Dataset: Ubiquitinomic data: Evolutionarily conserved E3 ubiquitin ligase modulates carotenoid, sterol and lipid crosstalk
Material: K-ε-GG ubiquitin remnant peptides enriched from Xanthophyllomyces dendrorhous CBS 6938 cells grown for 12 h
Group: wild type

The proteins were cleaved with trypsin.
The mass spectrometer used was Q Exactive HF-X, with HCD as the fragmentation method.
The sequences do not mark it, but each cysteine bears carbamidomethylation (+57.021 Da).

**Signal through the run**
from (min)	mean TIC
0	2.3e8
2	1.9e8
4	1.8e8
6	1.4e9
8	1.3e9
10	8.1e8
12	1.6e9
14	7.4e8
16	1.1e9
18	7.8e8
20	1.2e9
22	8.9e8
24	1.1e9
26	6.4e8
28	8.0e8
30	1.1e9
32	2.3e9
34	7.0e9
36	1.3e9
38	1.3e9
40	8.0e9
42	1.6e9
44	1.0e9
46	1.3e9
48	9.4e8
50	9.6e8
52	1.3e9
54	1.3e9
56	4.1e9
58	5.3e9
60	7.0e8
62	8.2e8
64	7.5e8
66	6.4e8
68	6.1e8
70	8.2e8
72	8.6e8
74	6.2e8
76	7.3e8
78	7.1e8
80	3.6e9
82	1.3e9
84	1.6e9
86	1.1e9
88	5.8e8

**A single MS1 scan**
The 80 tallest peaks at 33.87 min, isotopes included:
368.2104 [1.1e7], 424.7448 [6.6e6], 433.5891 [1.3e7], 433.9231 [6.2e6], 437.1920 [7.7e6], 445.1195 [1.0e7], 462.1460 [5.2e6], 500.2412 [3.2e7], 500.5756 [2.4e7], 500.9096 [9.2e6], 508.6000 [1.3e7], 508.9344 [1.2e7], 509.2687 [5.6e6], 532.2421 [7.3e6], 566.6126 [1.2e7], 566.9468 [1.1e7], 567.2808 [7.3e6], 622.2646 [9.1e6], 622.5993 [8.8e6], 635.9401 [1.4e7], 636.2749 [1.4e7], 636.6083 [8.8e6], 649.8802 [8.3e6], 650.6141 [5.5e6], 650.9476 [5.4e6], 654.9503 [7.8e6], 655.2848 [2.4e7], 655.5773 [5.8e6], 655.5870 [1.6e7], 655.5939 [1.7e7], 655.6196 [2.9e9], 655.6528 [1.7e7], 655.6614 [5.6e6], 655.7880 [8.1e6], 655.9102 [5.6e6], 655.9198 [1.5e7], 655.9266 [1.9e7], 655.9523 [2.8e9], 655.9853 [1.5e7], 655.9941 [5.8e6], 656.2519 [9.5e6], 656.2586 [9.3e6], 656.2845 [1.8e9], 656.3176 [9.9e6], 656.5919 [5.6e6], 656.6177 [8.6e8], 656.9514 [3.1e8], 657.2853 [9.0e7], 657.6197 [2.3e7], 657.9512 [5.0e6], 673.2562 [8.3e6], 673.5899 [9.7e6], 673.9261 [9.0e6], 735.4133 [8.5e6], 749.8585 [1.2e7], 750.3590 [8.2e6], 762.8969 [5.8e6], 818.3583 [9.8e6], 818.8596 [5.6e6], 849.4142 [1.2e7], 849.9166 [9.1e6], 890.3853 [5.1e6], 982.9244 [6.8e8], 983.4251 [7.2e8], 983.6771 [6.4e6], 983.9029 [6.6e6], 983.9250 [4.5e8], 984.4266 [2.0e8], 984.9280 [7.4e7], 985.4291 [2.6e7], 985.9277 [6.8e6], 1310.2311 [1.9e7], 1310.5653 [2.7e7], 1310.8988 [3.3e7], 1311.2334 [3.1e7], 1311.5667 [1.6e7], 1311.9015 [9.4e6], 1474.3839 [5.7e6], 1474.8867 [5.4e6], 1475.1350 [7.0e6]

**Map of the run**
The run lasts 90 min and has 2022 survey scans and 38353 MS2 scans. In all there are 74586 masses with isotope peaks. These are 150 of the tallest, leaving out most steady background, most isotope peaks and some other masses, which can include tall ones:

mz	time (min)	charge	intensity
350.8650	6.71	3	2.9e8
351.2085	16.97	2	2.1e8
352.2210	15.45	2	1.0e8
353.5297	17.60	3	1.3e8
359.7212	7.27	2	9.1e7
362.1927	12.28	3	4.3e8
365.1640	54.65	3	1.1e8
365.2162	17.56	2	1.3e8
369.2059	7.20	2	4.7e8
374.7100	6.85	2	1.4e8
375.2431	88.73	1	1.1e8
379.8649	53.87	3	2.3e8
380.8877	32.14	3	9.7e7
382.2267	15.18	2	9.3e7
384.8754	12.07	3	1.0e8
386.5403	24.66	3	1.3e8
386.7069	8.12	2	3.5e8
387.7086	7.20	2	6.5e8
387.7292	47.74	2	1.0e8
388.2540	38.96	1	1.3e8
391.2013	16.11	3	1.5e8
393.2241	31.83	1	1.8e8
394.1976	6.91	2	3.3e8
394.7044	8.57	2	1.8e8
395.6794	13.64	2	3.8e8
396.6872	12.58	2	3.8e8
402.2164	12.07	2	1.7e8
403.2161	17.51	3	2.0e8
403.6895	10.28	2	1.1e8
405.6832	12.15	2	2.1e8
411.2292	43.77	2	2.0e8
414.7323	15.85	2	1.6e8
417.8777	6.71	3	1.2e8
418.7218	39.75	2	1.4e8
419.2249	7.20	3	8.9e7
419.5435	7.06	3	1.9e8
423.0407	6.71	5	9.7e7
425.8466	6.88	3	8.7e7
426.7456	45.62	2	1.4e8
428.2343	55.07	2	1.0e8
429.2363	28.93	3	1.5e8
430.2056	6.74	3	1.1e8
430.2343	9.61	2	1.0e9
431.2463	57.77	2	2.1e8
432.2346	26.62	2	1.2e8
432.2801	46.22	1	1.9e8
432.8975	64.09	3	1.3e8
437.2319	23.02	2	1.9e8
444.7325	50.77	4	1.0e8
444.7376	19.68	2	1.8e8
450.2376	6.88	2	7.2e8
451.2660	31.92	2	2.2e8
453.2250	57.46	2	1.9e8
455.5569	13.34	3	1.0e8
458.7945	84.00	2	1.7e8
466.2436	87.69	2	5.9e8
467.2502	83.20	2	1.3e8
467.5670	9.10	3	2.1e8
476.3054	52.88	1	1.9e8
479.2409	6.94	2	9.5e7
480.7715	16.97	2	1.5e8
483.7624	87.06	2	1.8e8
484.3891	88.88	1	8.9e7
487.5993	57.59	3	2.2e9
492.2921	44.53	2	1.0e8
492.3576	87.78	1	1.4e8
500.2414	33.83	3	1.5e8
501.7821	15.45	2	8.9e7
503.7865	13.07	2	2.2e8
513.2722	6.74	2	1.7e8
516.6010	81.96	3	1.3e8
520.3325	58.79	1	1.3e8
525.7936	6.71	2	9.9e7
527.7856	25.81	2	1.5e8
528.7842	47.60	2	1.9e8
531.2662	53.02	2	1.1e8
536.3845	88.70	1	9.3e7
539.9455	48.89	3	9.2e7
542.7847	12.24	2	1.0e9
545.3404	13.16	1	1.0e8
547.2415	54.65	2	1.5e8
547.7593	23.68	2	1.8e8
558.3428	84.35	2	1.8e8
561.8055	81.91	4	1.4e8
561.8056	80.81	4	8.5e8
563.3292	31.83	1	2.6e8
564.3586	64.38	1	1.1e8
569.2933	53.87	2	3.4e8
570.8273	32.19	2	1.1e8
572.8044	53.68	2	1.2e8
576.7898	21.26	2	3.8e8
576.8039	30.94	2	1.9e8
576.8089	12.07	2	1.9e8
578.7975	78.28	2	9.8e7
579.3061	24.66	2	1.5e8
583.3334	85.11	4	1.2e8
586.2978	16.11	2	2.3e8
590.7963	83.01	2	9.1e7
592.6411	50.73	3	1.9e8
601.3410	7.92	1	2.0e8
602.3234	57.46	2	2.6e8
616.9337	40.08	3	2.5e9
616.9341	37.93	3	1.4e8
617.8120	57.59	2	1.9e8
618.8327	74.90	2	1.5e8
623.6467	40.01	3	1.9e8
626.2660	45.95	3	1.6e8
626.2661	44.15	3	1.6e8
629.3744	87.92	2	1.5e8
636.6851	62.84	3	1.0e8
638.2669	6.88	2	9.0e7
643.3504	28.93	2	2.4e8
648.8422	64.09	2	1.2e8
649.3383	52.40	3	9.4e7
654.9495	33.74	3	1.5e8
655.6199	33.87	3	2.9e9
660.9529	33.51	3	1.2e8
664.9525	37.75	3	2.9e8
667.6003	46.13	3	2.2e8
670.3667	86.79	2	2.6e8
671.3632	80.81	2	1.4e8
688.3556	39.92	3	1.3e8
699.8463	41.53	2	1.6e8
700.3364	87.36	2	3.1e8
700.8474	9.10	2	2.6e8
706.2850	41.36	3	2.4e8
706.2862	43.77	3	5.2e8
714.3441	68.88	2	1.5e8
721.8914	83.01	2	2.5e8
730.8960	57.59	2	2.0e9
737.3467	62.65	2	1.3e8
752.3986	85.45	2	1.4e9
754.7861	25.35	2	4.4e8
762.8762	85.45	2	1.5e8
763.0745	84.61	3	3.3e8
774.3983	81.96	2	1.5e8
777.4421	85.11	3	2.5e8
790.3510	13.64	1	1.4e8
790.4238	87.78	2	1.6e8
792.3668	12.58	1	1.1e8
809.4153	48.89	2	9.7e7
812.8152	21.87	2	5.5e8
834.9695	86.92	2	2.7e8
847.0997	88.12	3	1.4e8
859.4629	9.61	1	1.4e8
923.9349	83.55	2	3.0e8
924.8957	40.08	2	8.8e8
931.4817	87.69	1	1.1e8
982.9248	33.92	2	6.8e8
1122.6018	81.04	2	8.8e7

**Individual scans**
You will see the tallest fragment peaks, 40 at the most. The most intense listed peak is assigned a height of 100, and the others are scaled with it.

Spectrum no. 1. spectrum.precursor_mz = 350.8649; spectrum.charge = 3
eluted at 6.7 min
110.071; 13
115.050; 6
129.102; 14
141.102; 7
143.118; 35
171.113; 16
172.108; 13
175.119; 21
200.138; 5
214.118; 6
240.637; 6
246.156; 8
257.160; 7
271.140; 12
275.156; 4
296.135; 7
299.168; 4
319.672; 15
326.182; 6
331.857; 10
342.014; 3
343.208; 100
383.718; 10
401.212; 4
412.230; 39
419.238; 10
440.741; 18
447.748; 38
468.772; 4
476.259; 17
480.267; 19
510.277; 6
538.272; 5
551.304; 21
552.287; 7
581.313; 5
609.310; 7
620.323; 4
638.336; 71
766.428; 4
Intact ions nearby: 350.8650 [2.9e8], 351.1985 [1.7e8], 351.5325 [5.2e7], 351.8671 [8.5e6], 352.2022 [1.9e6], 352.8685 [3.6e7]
Proposed peptides:
1) VAK[GG]SAHPAR (confidence 99%)
Labelled peaks: 110.071 Imm-H; 143.118 a2; 171.113 b2; 172.108 y3++; 175.119 y1; 240.637 y4++; 246.156 y2; 296.135 SAH internal; 319.672 y6++; 326.182 y3-NH3; 343.208 y3; 401.212 AK[GG]S internal; 440.741 y7++; 476.259 y8++; 480.267 y4; 538.272 K[GG]SAH internal; 551.304 y5; 620.323 y6-H2O; 638.336 y6

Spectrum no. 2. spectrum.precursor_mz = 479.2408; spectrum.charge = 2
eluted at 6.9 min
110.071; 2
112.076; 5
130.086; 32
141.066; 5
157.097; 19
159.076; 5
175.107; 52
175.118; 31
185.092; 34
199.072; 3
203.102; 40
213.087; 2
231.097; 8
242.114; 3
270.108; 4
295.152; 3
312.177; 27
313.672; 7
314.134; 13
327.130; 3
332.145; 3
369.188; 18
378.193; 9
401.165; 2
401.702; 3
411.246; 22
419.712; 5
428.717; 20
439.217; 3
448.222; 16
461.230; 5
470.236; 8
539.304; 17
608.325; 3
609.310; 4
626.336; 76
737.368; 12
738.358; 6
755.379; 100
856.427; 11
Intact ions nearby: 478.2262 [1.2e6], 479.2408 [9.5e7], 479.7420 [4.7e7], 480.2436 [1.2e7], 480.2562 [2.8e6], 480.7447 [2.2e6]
Proposed peptides:
1) TTESQVHR (confidence 99%)
Labelled peaks: 110.071 Imm-H; 175.107 a2; 175.118 y1; 185.092 b2-H2O; 203.102 b2; 213.087 TE-H2O internal; 231.097 TE internal; 295.152 y2-NH3; 312.177 y2; 313.672 y5++; 314.134 b3-H2O; 332.145 b3; 369.188 y6-H2O++; 378.193 y6++; 401.165 b4-H2O; 411.246 y3; 419.712 y7-H2O++; 428.717 y7++; 470.236 precursor-H2O++; 539.304 y4; 608.325 y5-H2O; 609.310 y5-NH3; 626.336 y5; 737.368 y6-H2O; 738.358 y6-NH3; 755.379 y6; 856.427 y7

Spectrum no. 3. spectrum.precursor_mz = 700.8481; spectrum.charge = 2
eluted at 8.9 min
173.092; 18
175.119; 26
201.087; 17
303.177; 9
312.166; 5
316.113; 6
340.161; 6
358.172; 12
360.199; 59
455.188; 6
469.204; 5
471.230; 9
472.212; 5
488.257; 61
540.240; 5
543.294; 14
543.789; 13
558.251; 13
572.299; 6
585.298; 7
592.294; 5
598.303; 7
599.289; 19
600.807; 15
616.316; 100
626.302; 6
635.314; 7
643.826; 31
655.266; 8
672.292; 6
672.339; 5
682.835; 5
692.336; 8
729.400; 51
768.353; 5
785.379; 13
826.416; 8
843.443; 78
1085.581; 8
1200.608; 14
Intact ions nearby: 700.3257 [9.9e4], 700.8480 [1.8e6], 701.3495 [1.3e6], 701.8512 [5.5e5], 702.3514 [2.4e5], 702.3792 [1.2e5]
Proposed peptides:
1) AEDK[GG]NIQQGQR (confidence 99%)
Labelled peaks: 173.092 a2; 175.119 y1; 201.087 b2; 303.177 y2; 316.113 b3; 358.172 DK[GG] internal; 360.199 y3; 471.230 y4-NH3; 472.212 DK[GG]N internal; 488.257 y4; 540.240 b4-H2O; 543.294 y8++; 558.251 b4; 585.298 DK[GG]NI internal; 592.294 y9-NH3++; 599.289 y5-NH3; 600.807 y9++; 616.316 y5; 655.266 b5-NH3; 672.292 b5; 692.336 precursor-NH3++; 729.400 y6; 768.353 b6-NH3; 785.379 b6; 826.416 y7-NH3; 843.443 y7; 1085.581 y8; 1200.608 y9

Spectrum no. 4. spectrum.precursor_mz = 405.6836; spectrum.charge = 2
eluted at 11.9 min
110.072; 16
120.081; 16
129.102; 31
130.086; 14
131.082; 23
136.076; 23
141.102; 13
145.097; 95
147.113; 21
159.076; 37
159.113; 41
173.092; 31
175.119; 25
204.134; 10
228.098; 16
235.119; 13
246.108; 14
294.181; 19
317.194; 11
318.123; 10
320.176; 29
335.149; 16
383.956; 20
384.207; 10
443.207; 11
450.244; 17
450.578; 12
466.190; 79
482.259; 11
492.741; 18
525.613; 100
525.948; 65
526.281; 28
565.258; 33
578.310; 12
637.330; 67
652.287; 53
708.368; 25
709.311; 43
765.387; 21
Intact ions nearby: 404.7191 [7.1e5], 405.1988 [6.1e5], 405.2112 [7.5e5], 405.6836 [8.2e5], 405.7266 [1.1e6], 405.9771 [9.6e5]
Proposed peptides:
1) TGSVMCR (confidence 99%)
Labelled peaks: 131.082 a2; 159.076 b2; 175.119 y1; 228.098 b3-H2O; 246.108 b3; 318.123 y2-NH3; 335.149 y2; 466.190 y3; 565.258 y4; 652.287 y5; 709.311 y6

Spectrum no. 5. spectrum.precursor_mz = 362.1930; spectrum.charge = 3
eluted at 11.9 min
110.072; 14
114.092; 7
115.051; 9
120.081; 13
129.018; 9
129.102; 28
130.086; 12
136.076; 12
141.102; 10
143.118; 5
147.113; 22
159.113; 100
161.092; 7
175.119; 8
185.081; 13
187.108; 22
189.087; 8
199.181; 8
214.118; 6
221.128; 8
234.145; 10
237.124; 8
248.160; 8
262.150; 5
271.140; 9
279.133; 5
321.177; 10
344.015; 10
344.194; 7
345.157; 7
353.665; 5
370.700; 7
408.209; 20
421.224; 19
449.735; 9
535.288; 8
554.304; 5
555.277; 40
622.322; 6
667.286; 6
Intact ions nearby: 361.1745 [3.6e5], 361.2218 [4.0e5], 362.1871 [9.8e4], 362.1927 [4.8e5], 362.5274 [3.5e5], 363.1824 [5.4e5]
Proposed peptides:
1) SVTK[GG]FSSSK (confidence 99%)
Labelled peaks: 120.081 Imm-F; 129.102 y1-H2O; 130.086 y1-NH3; 147.113 y1; 159.113 a2; 161.092 y3++; 187.108 b2; 234.145 y2; 321.177 y3; 344.194 TK[GG] internal; 408.209 y4; 449.735 y7++; 555.277 y5

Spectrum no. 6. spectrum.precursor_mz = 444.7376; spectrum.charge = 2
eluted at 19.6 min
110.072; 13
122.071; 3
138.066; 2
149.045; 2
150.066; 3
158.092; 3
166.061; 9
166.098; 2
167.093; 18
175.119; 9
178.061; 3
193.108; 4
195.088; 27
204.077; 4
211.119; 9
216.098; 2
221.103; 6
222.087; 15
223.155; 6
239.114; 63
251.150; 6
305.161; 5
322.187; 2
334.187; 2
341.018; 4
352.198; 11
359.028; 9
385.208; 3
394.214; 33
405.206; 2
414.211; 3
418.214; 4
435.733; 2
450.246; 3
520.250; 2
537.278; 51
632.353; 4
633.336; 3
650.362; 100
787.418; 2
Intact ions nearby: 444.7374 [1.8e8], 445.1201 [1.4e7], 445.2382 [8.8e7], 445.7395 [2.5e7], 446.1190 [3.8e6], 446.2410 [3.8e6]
Proposed peptides:
1) THLSQFR (confidence 99%)
Labelled peaks: 110.072 Imm-H; 158.092 y1-NH3; 175.119 y1; 211.119 a2; 216.098 SQ internal; 221.103 b2-H2O; 223.155 HL-CO internal; 239.114 b2; 251.150 HL internal; 305.161 y2-NH3; 322.187 y2; 334.187 b3-H2O; 352.198 b3; 385.208 y6-H2O++; 394.214 y6++; 435.733 precursor-H2O++; 450.246 y3; 520.250 y4-NH3; 537.278 y4; 632.353 y5-H2O; 633.336 y5-NH3; 650.362 y5; 787.418 y6

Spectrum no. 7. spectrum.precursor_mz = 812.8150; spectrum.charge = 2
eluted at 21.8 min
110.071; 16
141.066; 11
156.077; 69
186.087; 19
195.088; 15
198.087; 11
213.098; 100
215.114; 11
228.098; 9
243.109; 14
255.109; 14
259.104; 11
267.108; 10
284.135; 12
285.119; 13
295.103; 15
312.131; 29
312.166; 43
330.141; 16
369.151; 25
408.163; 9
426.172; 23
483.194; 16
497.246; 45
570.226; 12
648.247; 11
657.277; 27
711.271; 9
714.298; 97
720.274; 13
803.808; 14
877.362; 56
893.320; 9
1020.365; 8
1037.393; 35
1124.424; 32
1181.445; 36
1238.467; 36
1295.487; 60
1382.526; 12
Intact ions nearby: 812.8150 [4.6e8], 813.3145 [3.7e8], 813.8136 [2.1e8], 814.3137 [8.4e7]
Proposed peptides:
1) GGAGSGGGSCYGCGQVGH (confidence 99%)
Labelled peaks: 110.071 Imm-H; 156.077 y1; 186.087 b3; 195.088 y2-H2O; 213.098 y2; 215.114 a4; 243.109 b4; 259.104 GSGG internal; 312.131 b5-H2O; 312.166 y3; 330.141 b5; 369.151 b6-H2O; 426.172 b7-H2O; 483.194 b8-H2O; 497.246 y5; 570.226 b9-H2O; 648.247 y13++; 657.277 y6; 711.271 y15-H2O++; 714.298 y7; 720.274 y15++; 803.808 precursor-H2O++; 877.362 y8; 893.320 b11-H2O; 1020.365 y9-NH3; 1037.393 y9; 1124.424 y10; 1181.445 y11; 1238.467 y12; 1295.487 y13; 1382.526 y14

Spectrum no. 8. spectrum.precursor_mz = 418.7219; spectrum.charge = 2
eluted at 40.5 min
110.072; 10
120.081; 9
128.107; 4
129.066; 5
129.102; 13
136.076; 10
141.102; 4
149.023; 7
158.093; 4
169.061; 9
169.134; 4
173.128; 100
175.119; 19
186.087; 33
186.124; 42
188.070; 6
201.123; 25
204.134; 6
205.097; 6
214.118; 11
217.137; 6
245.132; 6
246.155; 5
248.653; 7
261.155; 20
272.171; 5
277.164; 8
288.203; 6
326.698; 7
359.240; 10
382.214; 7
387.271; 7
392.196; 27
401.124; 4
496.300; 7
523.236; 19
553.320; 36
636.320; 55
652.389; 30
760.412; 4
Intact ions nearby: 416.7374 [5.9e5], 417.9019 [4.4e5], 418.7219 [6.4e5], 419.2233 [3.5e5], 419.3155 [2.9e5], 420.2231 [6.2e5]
Proposed peptides:
1) TVLMMGGK (confidence 99%)
Labelled peaks: 129.102 y1-H2O; 173.128 a2; 186.124 y2-H2O; 201.123 b2; 204.134 y2; 217.137 LM-CO internal; 245.132 LM internal; 261.155 y3; 392.196 y4; 523.236 y5; 636.320 y6

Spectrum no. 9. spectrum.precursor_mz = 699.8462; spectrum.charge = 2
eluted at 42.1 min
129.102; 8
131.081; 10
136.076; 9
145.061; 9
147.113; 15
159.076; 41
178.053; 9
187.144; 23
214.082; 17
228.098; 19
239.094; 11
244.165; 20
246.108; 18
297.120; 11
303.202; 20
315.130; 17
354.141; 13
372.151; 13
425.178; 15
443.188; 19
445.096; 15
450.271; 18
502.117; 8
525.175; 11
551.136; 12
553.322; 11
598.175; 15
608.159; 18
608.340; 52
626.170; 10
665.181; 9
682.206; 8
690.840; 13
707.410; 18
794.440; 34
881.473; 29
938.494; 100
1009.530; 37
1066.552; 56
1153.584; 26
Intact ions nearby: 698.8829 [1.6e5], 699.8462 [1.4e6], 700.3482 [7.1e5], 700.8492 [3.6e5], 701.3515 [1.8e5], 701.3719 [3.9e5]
Proposed peptides:
1) TGSSGAGSSVGTFGVK (confidence 99%)
Labelled peaks: 129.102 y1-H2O; 131.081 a2; 145.061 GS internal; 147.113 y1; 159.076 b2; 228.098 b3-H2O; 246.108 b3; 303.202 y3; 315.130 b4-H2O; 372.151 b5-H2O; 443.188 b6-H2O; 450.271 y4; 608.340 y6; 690.840 precursor-H2O++; 707.410 y7; 794.440 y8; 881.473 y9; 938.494 y10; 1009.530 y11; 1066.552 y12; 1153.584 y13

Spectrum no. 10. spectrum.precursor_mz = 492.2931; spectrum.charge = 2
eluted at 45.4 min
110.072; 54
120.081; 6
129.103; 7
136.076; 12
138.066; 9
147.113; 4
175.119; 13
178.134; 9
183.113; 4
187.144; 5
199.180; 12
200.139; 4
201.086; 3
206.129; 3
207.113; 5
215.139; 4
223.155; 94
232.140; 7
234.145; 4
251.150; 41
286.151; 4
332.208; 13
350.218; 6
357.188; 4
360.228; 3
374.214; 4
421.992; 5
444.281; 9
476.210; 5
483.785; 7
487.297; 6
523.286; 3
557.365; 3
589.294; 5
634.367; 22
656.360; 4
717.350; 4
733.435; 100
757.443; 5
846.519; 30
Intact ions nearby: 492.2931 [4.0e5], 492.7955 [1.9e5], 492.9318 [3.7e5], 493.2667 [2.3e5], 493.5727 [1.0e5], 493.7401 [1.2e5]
Proposed peptides:
1) HIVFLAQR (confidence 99%)
Labelled peaks: 110.072 Imm-H; 120.081 Imm-F; 175.119 y1; 223.155 a2; 251.150 b2; 286.151 y2-NH3; 332.208 b3-H2O; 350.218 b3; 357.188 y3-NH3; 360.228 IVF internal; 374.214 y3; 487.297 y4; 634.367 y5; 733.435 y6; 846.519 y7

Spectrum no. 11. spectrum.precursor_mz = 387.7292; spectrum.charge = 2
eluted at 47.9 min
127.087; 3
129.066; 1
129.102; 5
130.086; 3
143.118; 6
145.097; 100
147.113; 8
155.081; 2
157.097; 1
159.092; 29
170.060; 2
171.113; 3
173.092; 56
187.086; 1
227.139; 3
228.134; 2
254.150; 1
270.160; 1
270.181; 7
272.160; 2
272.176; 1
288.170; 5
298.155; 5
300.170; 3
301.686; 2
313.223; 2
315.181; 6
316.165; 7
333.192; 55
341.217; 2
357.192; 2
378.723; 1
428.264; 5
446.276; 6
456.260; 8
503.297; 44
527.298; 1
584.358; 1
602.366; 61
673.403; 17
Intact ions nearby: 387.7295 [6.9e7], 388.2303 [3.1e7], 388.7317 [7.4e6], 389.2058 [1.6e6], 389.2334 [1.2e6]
Proposed peptides:
1) TAVGIWK (confidence 99%)
Labelled peaks: 129.102 y1-H2O; 130.086 y1-NH3; 143.118 AV-CO internal; 145.097 a2; 147.113 y1; 155.081 b2-H2O; 157.097 VG internal; 159.092 Imm-W; 171.113 AV internal; 173.092 b2; 228.134 AVG internal; 254.150 b3-H2O; 270.181 VGI internal; 272.160 b3; 272.176 IW-CO internal; 300.170 IW internal; 301.686 y5++; 315.181 y2-H2O; 316.165 y2-NH3; 333.192 y2; 341.217 AVGI internal; 357.192 GIW internal; 378.723 precursor-H2O++; 428.264 y3-H2O; 446.276 y3; 456.260 VGIW internal; 503.297 y4; 602.366 y5; 673.403 y6

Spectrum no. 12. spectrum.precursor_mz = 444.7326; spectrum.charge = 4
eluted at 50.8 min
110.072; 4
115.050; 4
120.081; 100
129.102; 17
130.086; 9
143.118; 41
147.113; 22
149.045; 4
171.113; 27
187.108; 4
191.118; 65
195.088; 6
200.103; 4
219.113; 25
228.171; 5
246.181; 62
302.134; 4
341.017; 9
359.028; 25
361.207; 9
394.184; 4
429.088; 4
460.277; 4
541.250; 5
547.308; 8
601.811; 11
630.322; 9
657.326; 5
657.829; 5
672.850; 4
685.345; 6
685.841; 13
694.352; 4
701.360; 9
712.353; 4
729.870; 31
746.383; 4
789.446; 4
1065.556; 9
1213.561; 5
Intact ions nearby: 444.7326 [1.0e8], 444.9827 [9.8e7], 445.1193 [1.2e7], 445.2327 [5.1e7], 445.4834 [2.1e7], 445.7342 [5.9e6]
Proposed peptides:
1) VAFAQGHFEK[GG]SVDVK (confidence 99%)
Labelled peaks: 110.072 Imm-H; 120.081 Imm-F; 129.102 y1-H2O; 130.086 y1-NH3; 143.118 a2; 147.113 y1; 171.113 b2; 187.108 SV internal; 191.118 AF-CO internal; 195.088 GH internal; 200.103 AQ internal; 219.113 AF internal; 228.171 y2-H2O; 246.181 y2; 302.134 SVD internal; 361.207 y3; 394.184 AQGH internal; 460.277 y4; 547.308 y5; 601.811 y9++; 630.322 y10++; 685.345 y11-H2O++; 685.841 y11-NH3++; 694.352 y11++; 729.870 y12++; 789.446 y6; 1065.556 y8

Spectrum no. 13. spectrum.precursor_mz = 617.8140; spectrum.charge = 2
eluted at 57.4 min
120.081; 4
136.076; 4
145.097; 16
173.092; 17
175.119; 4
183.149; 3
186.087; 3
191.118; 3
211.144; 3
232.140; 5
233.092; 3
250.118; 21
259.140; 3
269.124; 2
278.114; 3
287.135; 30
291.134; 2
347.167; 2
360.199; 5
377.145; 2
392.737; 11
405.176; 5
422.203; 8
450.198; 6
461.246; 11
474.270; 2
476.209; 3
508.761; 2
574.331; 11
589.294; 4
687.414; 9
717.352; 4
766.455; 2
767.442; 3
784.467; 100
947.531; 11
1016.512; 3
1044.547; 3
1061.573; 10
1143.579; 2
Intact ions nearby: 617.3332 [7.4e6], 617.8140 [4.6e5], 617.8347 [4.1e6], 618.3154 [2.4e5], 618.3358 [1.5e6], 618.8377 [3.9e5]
Proposed peptides:
1) FAGK[GG]QLEDGR (confidence 90%)
Labelled peaks: 120.081 Imm-F; 175.119 y1; 191.118 a2; 232.140 y2; 347.167 y3; 476.209 y4; 508.761 y8++; 589.294 y5; 717.352 y6; 1016.512 y8

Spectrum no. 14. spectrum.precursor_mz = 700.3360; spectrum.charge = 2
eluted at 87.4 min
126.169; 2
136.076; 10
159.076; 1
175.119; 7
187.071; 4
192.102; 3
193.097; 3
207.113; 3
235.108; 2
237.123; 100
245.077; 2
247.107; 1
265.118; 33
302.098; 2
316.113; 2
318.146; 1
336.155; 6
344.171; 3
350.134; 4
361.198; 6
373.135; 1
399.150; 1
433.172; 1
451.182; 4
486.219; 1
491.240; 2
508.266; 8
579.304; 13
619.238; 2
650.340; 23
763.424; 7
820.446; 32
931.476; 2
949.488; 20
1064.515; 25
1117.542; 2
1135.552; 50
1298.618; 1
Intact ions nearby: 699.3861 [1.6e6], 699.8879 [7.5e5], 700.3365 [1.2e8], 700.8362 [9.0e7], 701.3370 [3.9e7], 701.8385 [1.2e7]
Proposed peptides:
1) TYADEGLAAFWR (confidence 99%)
Labelled peaks: 136.076 Imm-Y; 159.076 AD-CO internal; 175.119 y1; 187.071 AD internal; 207.113 YA-CO internal; 235.108 YA internal; 237.123 a2; 245.077 DE internal; 247.107 b2-H2O; 265.118 b2; 302.098 DEG internal; 316.113 ADE internal; 318.146 b3-H2O; 336.155 b3; 344.171 y2-NH3; 350.134 YAD internal; 361.198 y2; 373.135 ADEG internal; 433.172 b4-H2O; 451.182 b4; 491.240 y3-NH3; 508.266 y3; 579.304 y4; 619.238 b6-H2O; 650.340 y5; 763.424 y6; 820.446 y7; 931.476 y8-H2O; 949.488 y8; 1064.515 y9; 1117.542 y10-H2O; 1135.552 y10; 1298.618 y11

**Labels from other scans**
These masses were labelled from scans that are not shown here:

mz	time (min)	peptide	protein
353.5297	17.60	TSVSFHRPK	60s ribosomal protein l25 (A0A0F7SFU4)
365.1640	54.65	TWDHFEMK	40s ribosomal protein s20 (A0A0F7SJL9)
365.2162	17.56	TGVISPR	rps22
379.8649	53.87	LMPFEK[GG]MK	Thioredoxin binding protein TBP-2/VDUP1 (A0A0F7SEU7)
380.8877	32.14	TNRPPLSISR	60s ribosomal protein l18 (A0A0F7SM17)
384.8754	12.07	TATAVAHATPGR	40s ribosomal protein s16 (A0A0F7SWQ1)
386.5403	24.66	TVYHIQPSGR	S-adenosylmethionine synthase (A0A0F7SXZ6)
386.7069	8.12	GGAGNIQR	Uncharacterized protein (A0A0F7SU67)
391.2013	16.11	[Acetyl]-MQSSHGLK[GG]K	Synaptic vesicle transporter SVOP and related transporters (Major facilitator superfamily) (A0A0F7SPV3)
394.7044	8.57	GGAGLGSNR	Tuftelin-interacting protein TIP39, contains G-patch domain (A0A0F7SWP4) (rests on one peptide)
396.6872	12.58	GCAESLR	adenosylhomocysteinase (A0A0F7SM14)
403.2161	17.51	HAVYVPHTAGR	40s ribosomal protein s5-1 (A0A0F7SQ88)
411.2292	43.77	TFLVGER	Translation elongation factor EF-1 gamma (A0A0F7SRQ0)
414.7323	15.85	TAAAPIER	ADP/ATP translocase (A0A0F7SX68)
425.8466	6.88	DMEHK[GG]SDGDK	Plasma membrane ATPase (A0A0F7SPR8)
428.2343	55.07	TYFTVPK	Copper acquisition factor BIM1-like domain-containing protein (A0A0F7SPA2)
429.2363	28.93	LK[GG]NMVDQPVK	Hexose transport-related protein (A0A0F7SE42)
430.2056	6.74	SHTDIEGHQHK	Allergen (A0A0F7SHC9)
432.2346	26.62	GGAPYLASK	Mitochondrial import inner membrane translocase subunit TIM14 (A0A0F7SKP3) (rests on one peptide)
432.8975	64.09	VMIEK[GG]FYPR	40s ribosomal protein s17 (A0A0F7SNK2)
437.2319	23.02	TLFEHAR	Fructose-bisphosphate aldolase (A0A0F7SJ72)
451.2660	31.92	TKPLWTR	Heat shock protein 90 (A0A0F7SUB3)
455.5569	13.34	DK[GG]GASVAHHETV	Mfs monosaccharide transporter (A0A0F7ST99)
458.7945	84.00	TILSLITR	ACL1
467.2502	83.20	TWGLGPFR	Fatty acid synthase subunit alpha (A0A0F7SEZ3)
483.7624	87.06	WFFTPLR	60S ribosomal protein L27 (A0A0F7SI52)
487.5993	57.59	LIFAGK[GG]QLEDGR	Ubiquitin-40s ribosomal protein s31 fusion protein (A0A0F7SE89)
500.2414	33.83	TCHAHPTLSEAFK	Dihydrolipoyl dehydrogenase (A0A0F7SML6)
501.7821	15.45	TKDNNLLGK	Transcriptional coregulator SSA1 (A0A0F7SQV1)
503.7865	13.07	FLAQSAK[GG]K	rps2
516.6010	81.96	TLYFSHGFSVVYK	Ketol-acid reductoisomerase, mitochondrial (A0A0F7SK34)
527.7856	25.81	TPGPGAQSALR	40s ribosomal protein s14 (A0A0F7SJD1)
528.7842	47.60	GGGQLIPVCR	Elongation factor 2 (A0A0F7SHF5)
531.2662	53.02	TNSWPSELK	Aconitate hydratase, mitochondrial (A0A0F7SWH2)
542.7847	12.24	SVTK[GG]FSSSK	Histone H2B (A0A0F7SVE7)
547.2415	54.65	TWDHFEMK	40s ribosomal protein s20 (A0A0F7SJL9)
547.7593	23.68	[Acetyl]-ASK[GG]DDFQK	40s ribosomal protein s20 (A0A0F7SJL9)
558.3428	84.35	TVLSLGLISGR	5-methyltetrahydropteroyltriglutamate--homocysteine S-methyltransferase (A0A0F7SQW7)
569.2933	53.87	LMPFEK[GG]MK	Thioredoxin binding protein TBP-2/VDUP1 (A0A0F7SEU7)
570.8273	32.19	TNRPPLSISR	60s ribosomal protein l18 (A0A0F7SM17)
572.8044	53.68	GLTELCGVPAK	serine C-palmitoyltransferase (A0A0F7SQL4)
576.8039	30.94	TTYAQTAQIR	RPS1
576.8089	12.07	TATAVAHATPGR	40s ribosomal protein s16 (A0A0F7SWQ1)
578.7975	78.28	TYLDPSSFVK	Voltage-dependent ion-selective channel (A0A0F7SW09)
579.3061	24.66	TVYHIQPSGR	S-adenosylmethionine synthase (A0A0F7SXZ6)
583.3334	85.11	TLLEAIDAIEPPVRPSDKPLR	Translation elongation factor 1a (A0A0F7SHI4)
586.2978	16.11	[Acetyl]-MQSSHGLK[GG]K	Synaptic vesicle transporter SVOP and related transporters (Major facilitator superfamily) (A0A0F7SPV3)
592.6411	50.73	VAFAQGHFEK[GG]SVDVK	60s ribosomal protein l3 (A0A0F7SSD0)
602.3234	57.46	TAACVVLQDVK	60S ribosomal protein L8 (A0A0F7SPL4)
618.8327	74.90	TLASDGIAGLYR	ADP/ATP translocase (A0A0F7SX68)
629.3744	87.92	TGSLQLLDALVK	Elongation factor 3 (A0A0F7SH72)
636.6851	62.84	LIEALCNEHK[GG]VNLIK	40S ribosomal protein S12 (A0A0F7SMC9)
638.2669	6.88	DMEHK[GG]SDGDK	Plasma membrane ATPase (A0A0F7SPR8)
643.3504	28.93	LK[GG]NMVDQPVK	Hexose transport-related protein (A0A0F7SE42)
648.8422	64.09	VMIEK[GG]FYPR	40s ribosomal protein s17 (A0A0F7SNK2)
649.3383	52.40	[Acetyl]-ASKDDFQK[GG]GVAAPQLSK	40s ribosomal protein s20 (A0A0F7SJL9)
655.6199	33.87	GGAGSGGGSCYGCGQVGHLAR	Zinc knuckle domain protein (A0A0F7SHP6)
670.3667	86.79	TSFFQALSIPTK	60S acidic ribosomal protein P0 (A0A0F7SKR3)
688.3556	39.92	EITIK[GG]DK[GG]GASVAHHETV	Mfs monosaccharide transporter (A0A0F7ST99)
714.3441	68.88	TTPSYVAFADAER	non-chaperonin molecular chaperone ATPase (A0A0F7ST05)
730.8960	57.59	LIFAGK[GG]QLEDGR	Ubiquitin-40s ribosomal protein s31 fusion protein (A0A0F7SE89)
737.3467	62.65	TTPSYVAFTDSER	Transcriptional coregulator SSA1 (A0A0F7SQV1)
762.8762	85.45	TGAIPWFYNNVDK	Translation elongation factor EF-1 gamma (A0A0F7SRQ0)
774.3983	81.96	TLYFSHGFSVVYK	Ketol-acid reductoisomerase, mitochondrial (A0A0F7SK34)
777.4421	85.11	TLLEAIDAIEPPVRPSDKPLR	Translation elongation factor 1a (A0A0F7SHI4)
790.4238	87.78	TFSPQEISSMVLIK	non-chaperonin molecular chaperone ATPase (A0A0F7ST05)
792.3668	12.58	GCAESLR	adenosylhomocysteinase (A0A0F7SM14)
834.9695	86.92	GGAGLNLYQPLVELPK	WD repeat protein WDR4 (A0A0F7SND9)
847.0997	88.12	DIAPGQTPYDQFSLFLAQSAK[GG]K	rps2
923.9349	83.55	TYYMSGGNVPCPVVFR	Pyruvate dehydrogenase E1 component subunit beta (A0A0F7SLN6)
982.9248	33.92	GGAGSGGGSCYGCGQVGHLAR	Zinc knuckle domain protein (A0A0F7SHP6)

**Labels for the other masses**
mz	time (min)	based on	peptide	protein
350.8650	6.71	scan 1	VAK[GG]SAHPAR	H/ACA ribonucleoprotein complex subunit NOP10 (A0A0F7SYB5)
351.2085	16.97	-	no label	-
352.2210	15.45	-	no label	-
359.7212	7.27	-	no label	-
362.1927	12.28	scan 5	SVTK[GG]FSSSK	Histone H2B (A0A0F7SVE7)
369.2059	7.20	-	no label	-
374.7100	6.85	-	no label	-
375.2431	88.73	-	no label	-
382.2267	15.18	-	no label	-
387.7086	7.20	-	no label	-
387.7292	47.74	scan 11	TAVGIWK	60s ribosomal protein l37a (A0A0F7SRP7)
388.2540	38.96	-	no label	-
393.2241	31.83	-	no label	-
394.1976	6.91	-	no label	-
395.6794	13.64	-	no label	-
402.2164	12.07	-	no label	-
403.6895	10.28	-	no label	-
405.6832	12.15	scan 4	TGSVMCR	rps2
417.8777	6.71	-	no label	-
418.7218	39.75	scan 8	TVLMMGGK	Elongation factor 2 (A0A0F7SHF5)
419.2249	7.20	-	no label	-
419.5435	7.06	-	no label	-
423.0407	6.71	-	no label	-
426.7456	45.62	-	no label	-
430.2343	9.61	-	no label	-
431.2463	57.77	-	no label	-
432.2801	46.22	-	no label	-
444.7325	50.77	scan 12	VAFAQGHFEK[GG]SVDVK	60s ribosomal protein l3 (A0A0F7SSD0)
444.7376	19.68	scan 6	THLSQFR	40s ribosomal protein s13 (A0A0F7SIP2)
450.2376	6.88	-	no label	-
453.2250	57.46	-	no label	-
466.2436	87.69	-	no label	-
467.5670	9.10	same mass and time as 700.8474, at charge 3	AEDK[GG]NIQQGQR	Sugar transporter (A0A0F7SGX7)
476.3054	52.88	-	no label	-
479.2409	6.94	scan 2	TTESQVHR	Phospho-2-dehydro-3-deoxyheptonate aldolase (A0A0F7SPP3)
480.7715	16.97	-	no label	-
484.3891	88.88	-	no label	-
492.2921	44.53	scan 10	HIVFLAQR	40S ribosomal protein S7 (A0A0F7SW97)
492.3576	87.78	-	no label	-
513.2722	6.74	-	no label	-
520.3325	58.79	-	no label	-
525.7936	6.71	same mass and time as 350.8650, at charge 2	VAK[GG]SAHPAR	H/ACA ribonucleoprotein complex subunit NOP10 (A0A0F7SYB5)
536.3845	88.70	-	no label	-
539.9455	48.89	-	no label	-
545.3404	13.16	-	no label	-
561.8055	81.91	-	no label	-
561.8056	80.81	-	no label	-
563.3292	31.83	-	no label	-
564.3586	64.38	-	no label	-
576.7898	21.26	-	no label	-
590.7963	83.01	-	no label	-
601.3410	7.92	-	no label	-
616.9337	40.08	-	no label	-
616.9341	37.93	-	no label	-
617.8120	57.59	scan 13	FAGK[GG]QLEDGR	Ubiquitin-40s ribosomal protein s31 fusion protein (A0A0F7SE89)
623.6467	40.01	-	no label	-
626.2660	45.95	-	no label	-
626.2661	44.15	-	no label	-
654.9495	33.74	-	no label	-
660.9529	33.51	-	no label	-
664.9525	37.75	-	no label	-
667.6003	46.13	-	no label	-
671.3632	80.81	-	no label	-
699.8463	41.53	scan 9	TGSSGAGSSVGTFGVK	pyridoxal 5'-phosphate synthase (glutamine hydrolyzing) (A0A0F7SIU1)
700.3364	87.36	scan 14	TYADEGLAAFWR	ADP/ATP translocase (A0A0F7SX68)
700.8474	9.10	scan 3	AEDK[GG]NIQQGQR	Sugar transporter (A0A0F7SGX7)
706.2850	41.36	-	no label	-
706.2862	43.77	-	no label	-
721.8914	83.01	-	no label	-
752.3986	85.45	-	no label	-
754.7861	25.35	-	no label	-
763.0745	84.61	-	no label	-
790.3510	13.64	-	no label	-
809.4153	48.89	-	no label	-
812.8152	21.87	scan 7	GGAGSGGGSCYGCGQVGH	Zinc knuckle domain protein (A0A0F7SHP6)
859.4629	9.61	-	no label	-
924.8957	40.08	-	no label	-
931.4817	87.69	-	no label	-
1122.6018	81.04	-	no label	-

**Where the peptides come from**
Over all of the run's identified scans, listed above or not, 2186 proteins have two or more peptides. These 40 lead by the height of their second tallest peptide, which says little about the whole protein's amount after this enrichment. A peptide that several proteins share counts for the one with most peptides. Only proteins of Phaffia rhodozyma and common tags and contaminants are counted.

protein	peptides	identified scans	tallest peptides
Ubiquitin-40s ribosomal protein s31 fusion protein (A0A0F7SE89, Phaffia rhodozyma)	48	171	2.2e9 1.3e9 2.1e8
Zinc knuckle domain protein (A0A0F7SHP6, Phaffia rhodozyma)	33	173	2.9e9 5.5e8 7.9e7
Small ribosomal subunit protein uS5 (rps2, Q9C1U8, Phaffia rhodozyma)	32	48	2.2e8 2.1e8 1.4e8
ADP/ATP translocase (A0A0F7SX68, Phaffia rhodozyma)	23	48	3.1e8 1.6e8 1.5e8
non-chaperonin molecular chaperone ATPase (A0A0F7ST05, Phaffia rhodozyma)	53	64	1.6e8 1.5e8 1.8e7
Translation elongation factor EF-1 gamma (A0A0F7SRQ0, Phaffia rhodozyma)	38	57	2.0e8 1.5e8 5.1e7
40s ribosomal protein s20 (A0A0F7SJL9, Phaffia rhodozyma)	16	46	1.8e8 1.5e8 9.4e7
Elongation factor 2 (A0A0F7SHF5, Phaffia rhodozyma)	65	102	1.9e8 1.4e8 6.9e7
Mfs monosaccharide transporter (A0A0F7ST99, Phaffia rhodozyma)	4	7	1.3e8 1.0e8 1.1e6
Transcriptional coregulator SSA1 (A0A0F7SQV1, Phaffia rhodozyma)	41	62	1.3e8 8.9e7 3.0e7
ATP-citrate synthase (ACL1, A0A0K0NLA0, Phaffia rhodozyma)	50	65	1.7e8 8.4e7 5.8e7
Elongation factor 3 (A0A0F7SH72, Phaffia rhodozyma)	57	76	1.5e8 8.3e7 4.2e7
Fructose-bisphosphate aldolase (A0A0F7SJ72, Phaffia rhodozyma)	34	49	1.9e8 7.9e7 1.2e7
60s ribosomal protein l3 (A0A0F7SSD0, Phaffia rhodozyma)	60	106	1.9e8 7.7e7 7.0e7
40s ribosomal protein s16 (A0A0F7SWQ1, Phaffia rhodozyma)	13	17	1.9e8 7.4e7 5.6e6
60s ribosomal protein l25 (A0A0F7SFU4, Phaffia rhodozyma)	21	31	1.3e8 7.3e7 2.4e7
Voltage-dependent ion-selective channel (A0A0F7SW09, Phaffia rhodozyma)	23	34	9.8e7 7.2e7 3.9e7
40s ribosomal protein s17 (A0A0F7SNK2, Phaffia rhodozyma)	21	32	1.3e8 7.1e7 1.6e7
60S acidic ribosomal protein P0 (A0A0F7SKR3, Phaffia rhodozyma)	16	21	2.6e8 6.9e7 3.1e7
Glutamate dehydrogenase (gdhA, C6EVR5, Phaffia rhodozyma)	58	87	8.3e7 6.7e7 5.7e7
ATP synthase subunit alpha (A0A0F7SX45, Phaffia rhodozyma)	33	57	7.5e7 6.4e7 5.7e7
60s ribosomal protein l18 (A0A0F7SM17, Phaffia rhodozyma)	20	25	1.1e8 6.4e7 1.8e7
60S ribosomal protein L13 (A0A0F7SPD5, Phaffia rhodozyma)	22	28	8.6e7 6.2e7 5.6e7
Inositol-3-phosphate synthase (A0A0F7ST93, Phaffia rhodozyma)	16	17	7.6e7 6.0e7 1.0e7
Plasma membrane ATPase (A0A0F7SPR8, Phaffia rhodozyma)	61	89	9.0e7 5.8e7 4.8e7
Translation elongation factor 1a (A0A0F7SHI4, Phaffia rhodozyma)	69	118	2.5e8 5.6e7 5.0e7
Ribosomal protein l38e (A0A0F7SLQ9, Phaffia rhodozyma)	10	11	7.6e7 5.5e7 1.2e6
Uncharacterized protein (A0A0F7SML0, Phaffia rhodozyma)	16	27	8.7e7 5.2e7 2.0e7
GMP synthase [glutamine-hydrolyzing] (A0A0F7SW37, Phaffia rhodozyma)	36	49	7.1e7 5.0e7 2.1e7
Histone H2B (A0A0F7SVE7, Phaffia rhodozyma)	16	28	1.0e9 4.9e7 1.2e7
Small ribosomal subunit protein eS1 (RPS1, A0A0F7SNW6, Phaffia rhodozyma)	31	40	1.9e8 4.7e7 4.4e7
Citrate synthase (CIT1, A0A1C9UKZ3, Phaffia rhodozyma)	15	19	5.9e7 4.6e7 8.8e6
ATP synthase subunit beta (A0A0F7ST58, Phaffia rhodozyma)	33	44	7.7e7 4.5e7 4.0e7
Aconitate hydratase, mitochondrial (A0A0F7SWH2, Phaffia rhodozyma)	43	61	1.1e8 4.4e7 3.3e7
60S ribosomal protein L28 (A0A0F7SGH5, Phaffia rhodozyma)	23	35	4.6e7 4.0e7 2.1e7
pyridoxal 5'-phosphate synthase (glutamine hydrolyzing) (A0A0F7SIU1, Phaffia rhodozyma)	18	35	1.6e8 4.0e7 3.2e7
S-adenosylmethionine synthase (A0A0F7SXZ6, Phaffia rhodozyma)	29	39	1.5e8 3.9e7 2.6e7
G protein beta subunit-like protein (A0A0F7SLI5, Phaffia rhodozyma)	28	41	5.5e7 3.8e7 3.4e7
Elongation factor Tu (A0A0F7SMP1, Phaffia rhodozyma)	26	35	4.6e7 3.7e7 5.4e6
Glyceraldehyde-3-phosphate dehydrogenase (GPD, O13507, Phaffia rhodozyma)	34	54	3.4e7 3.3e7 3.3e7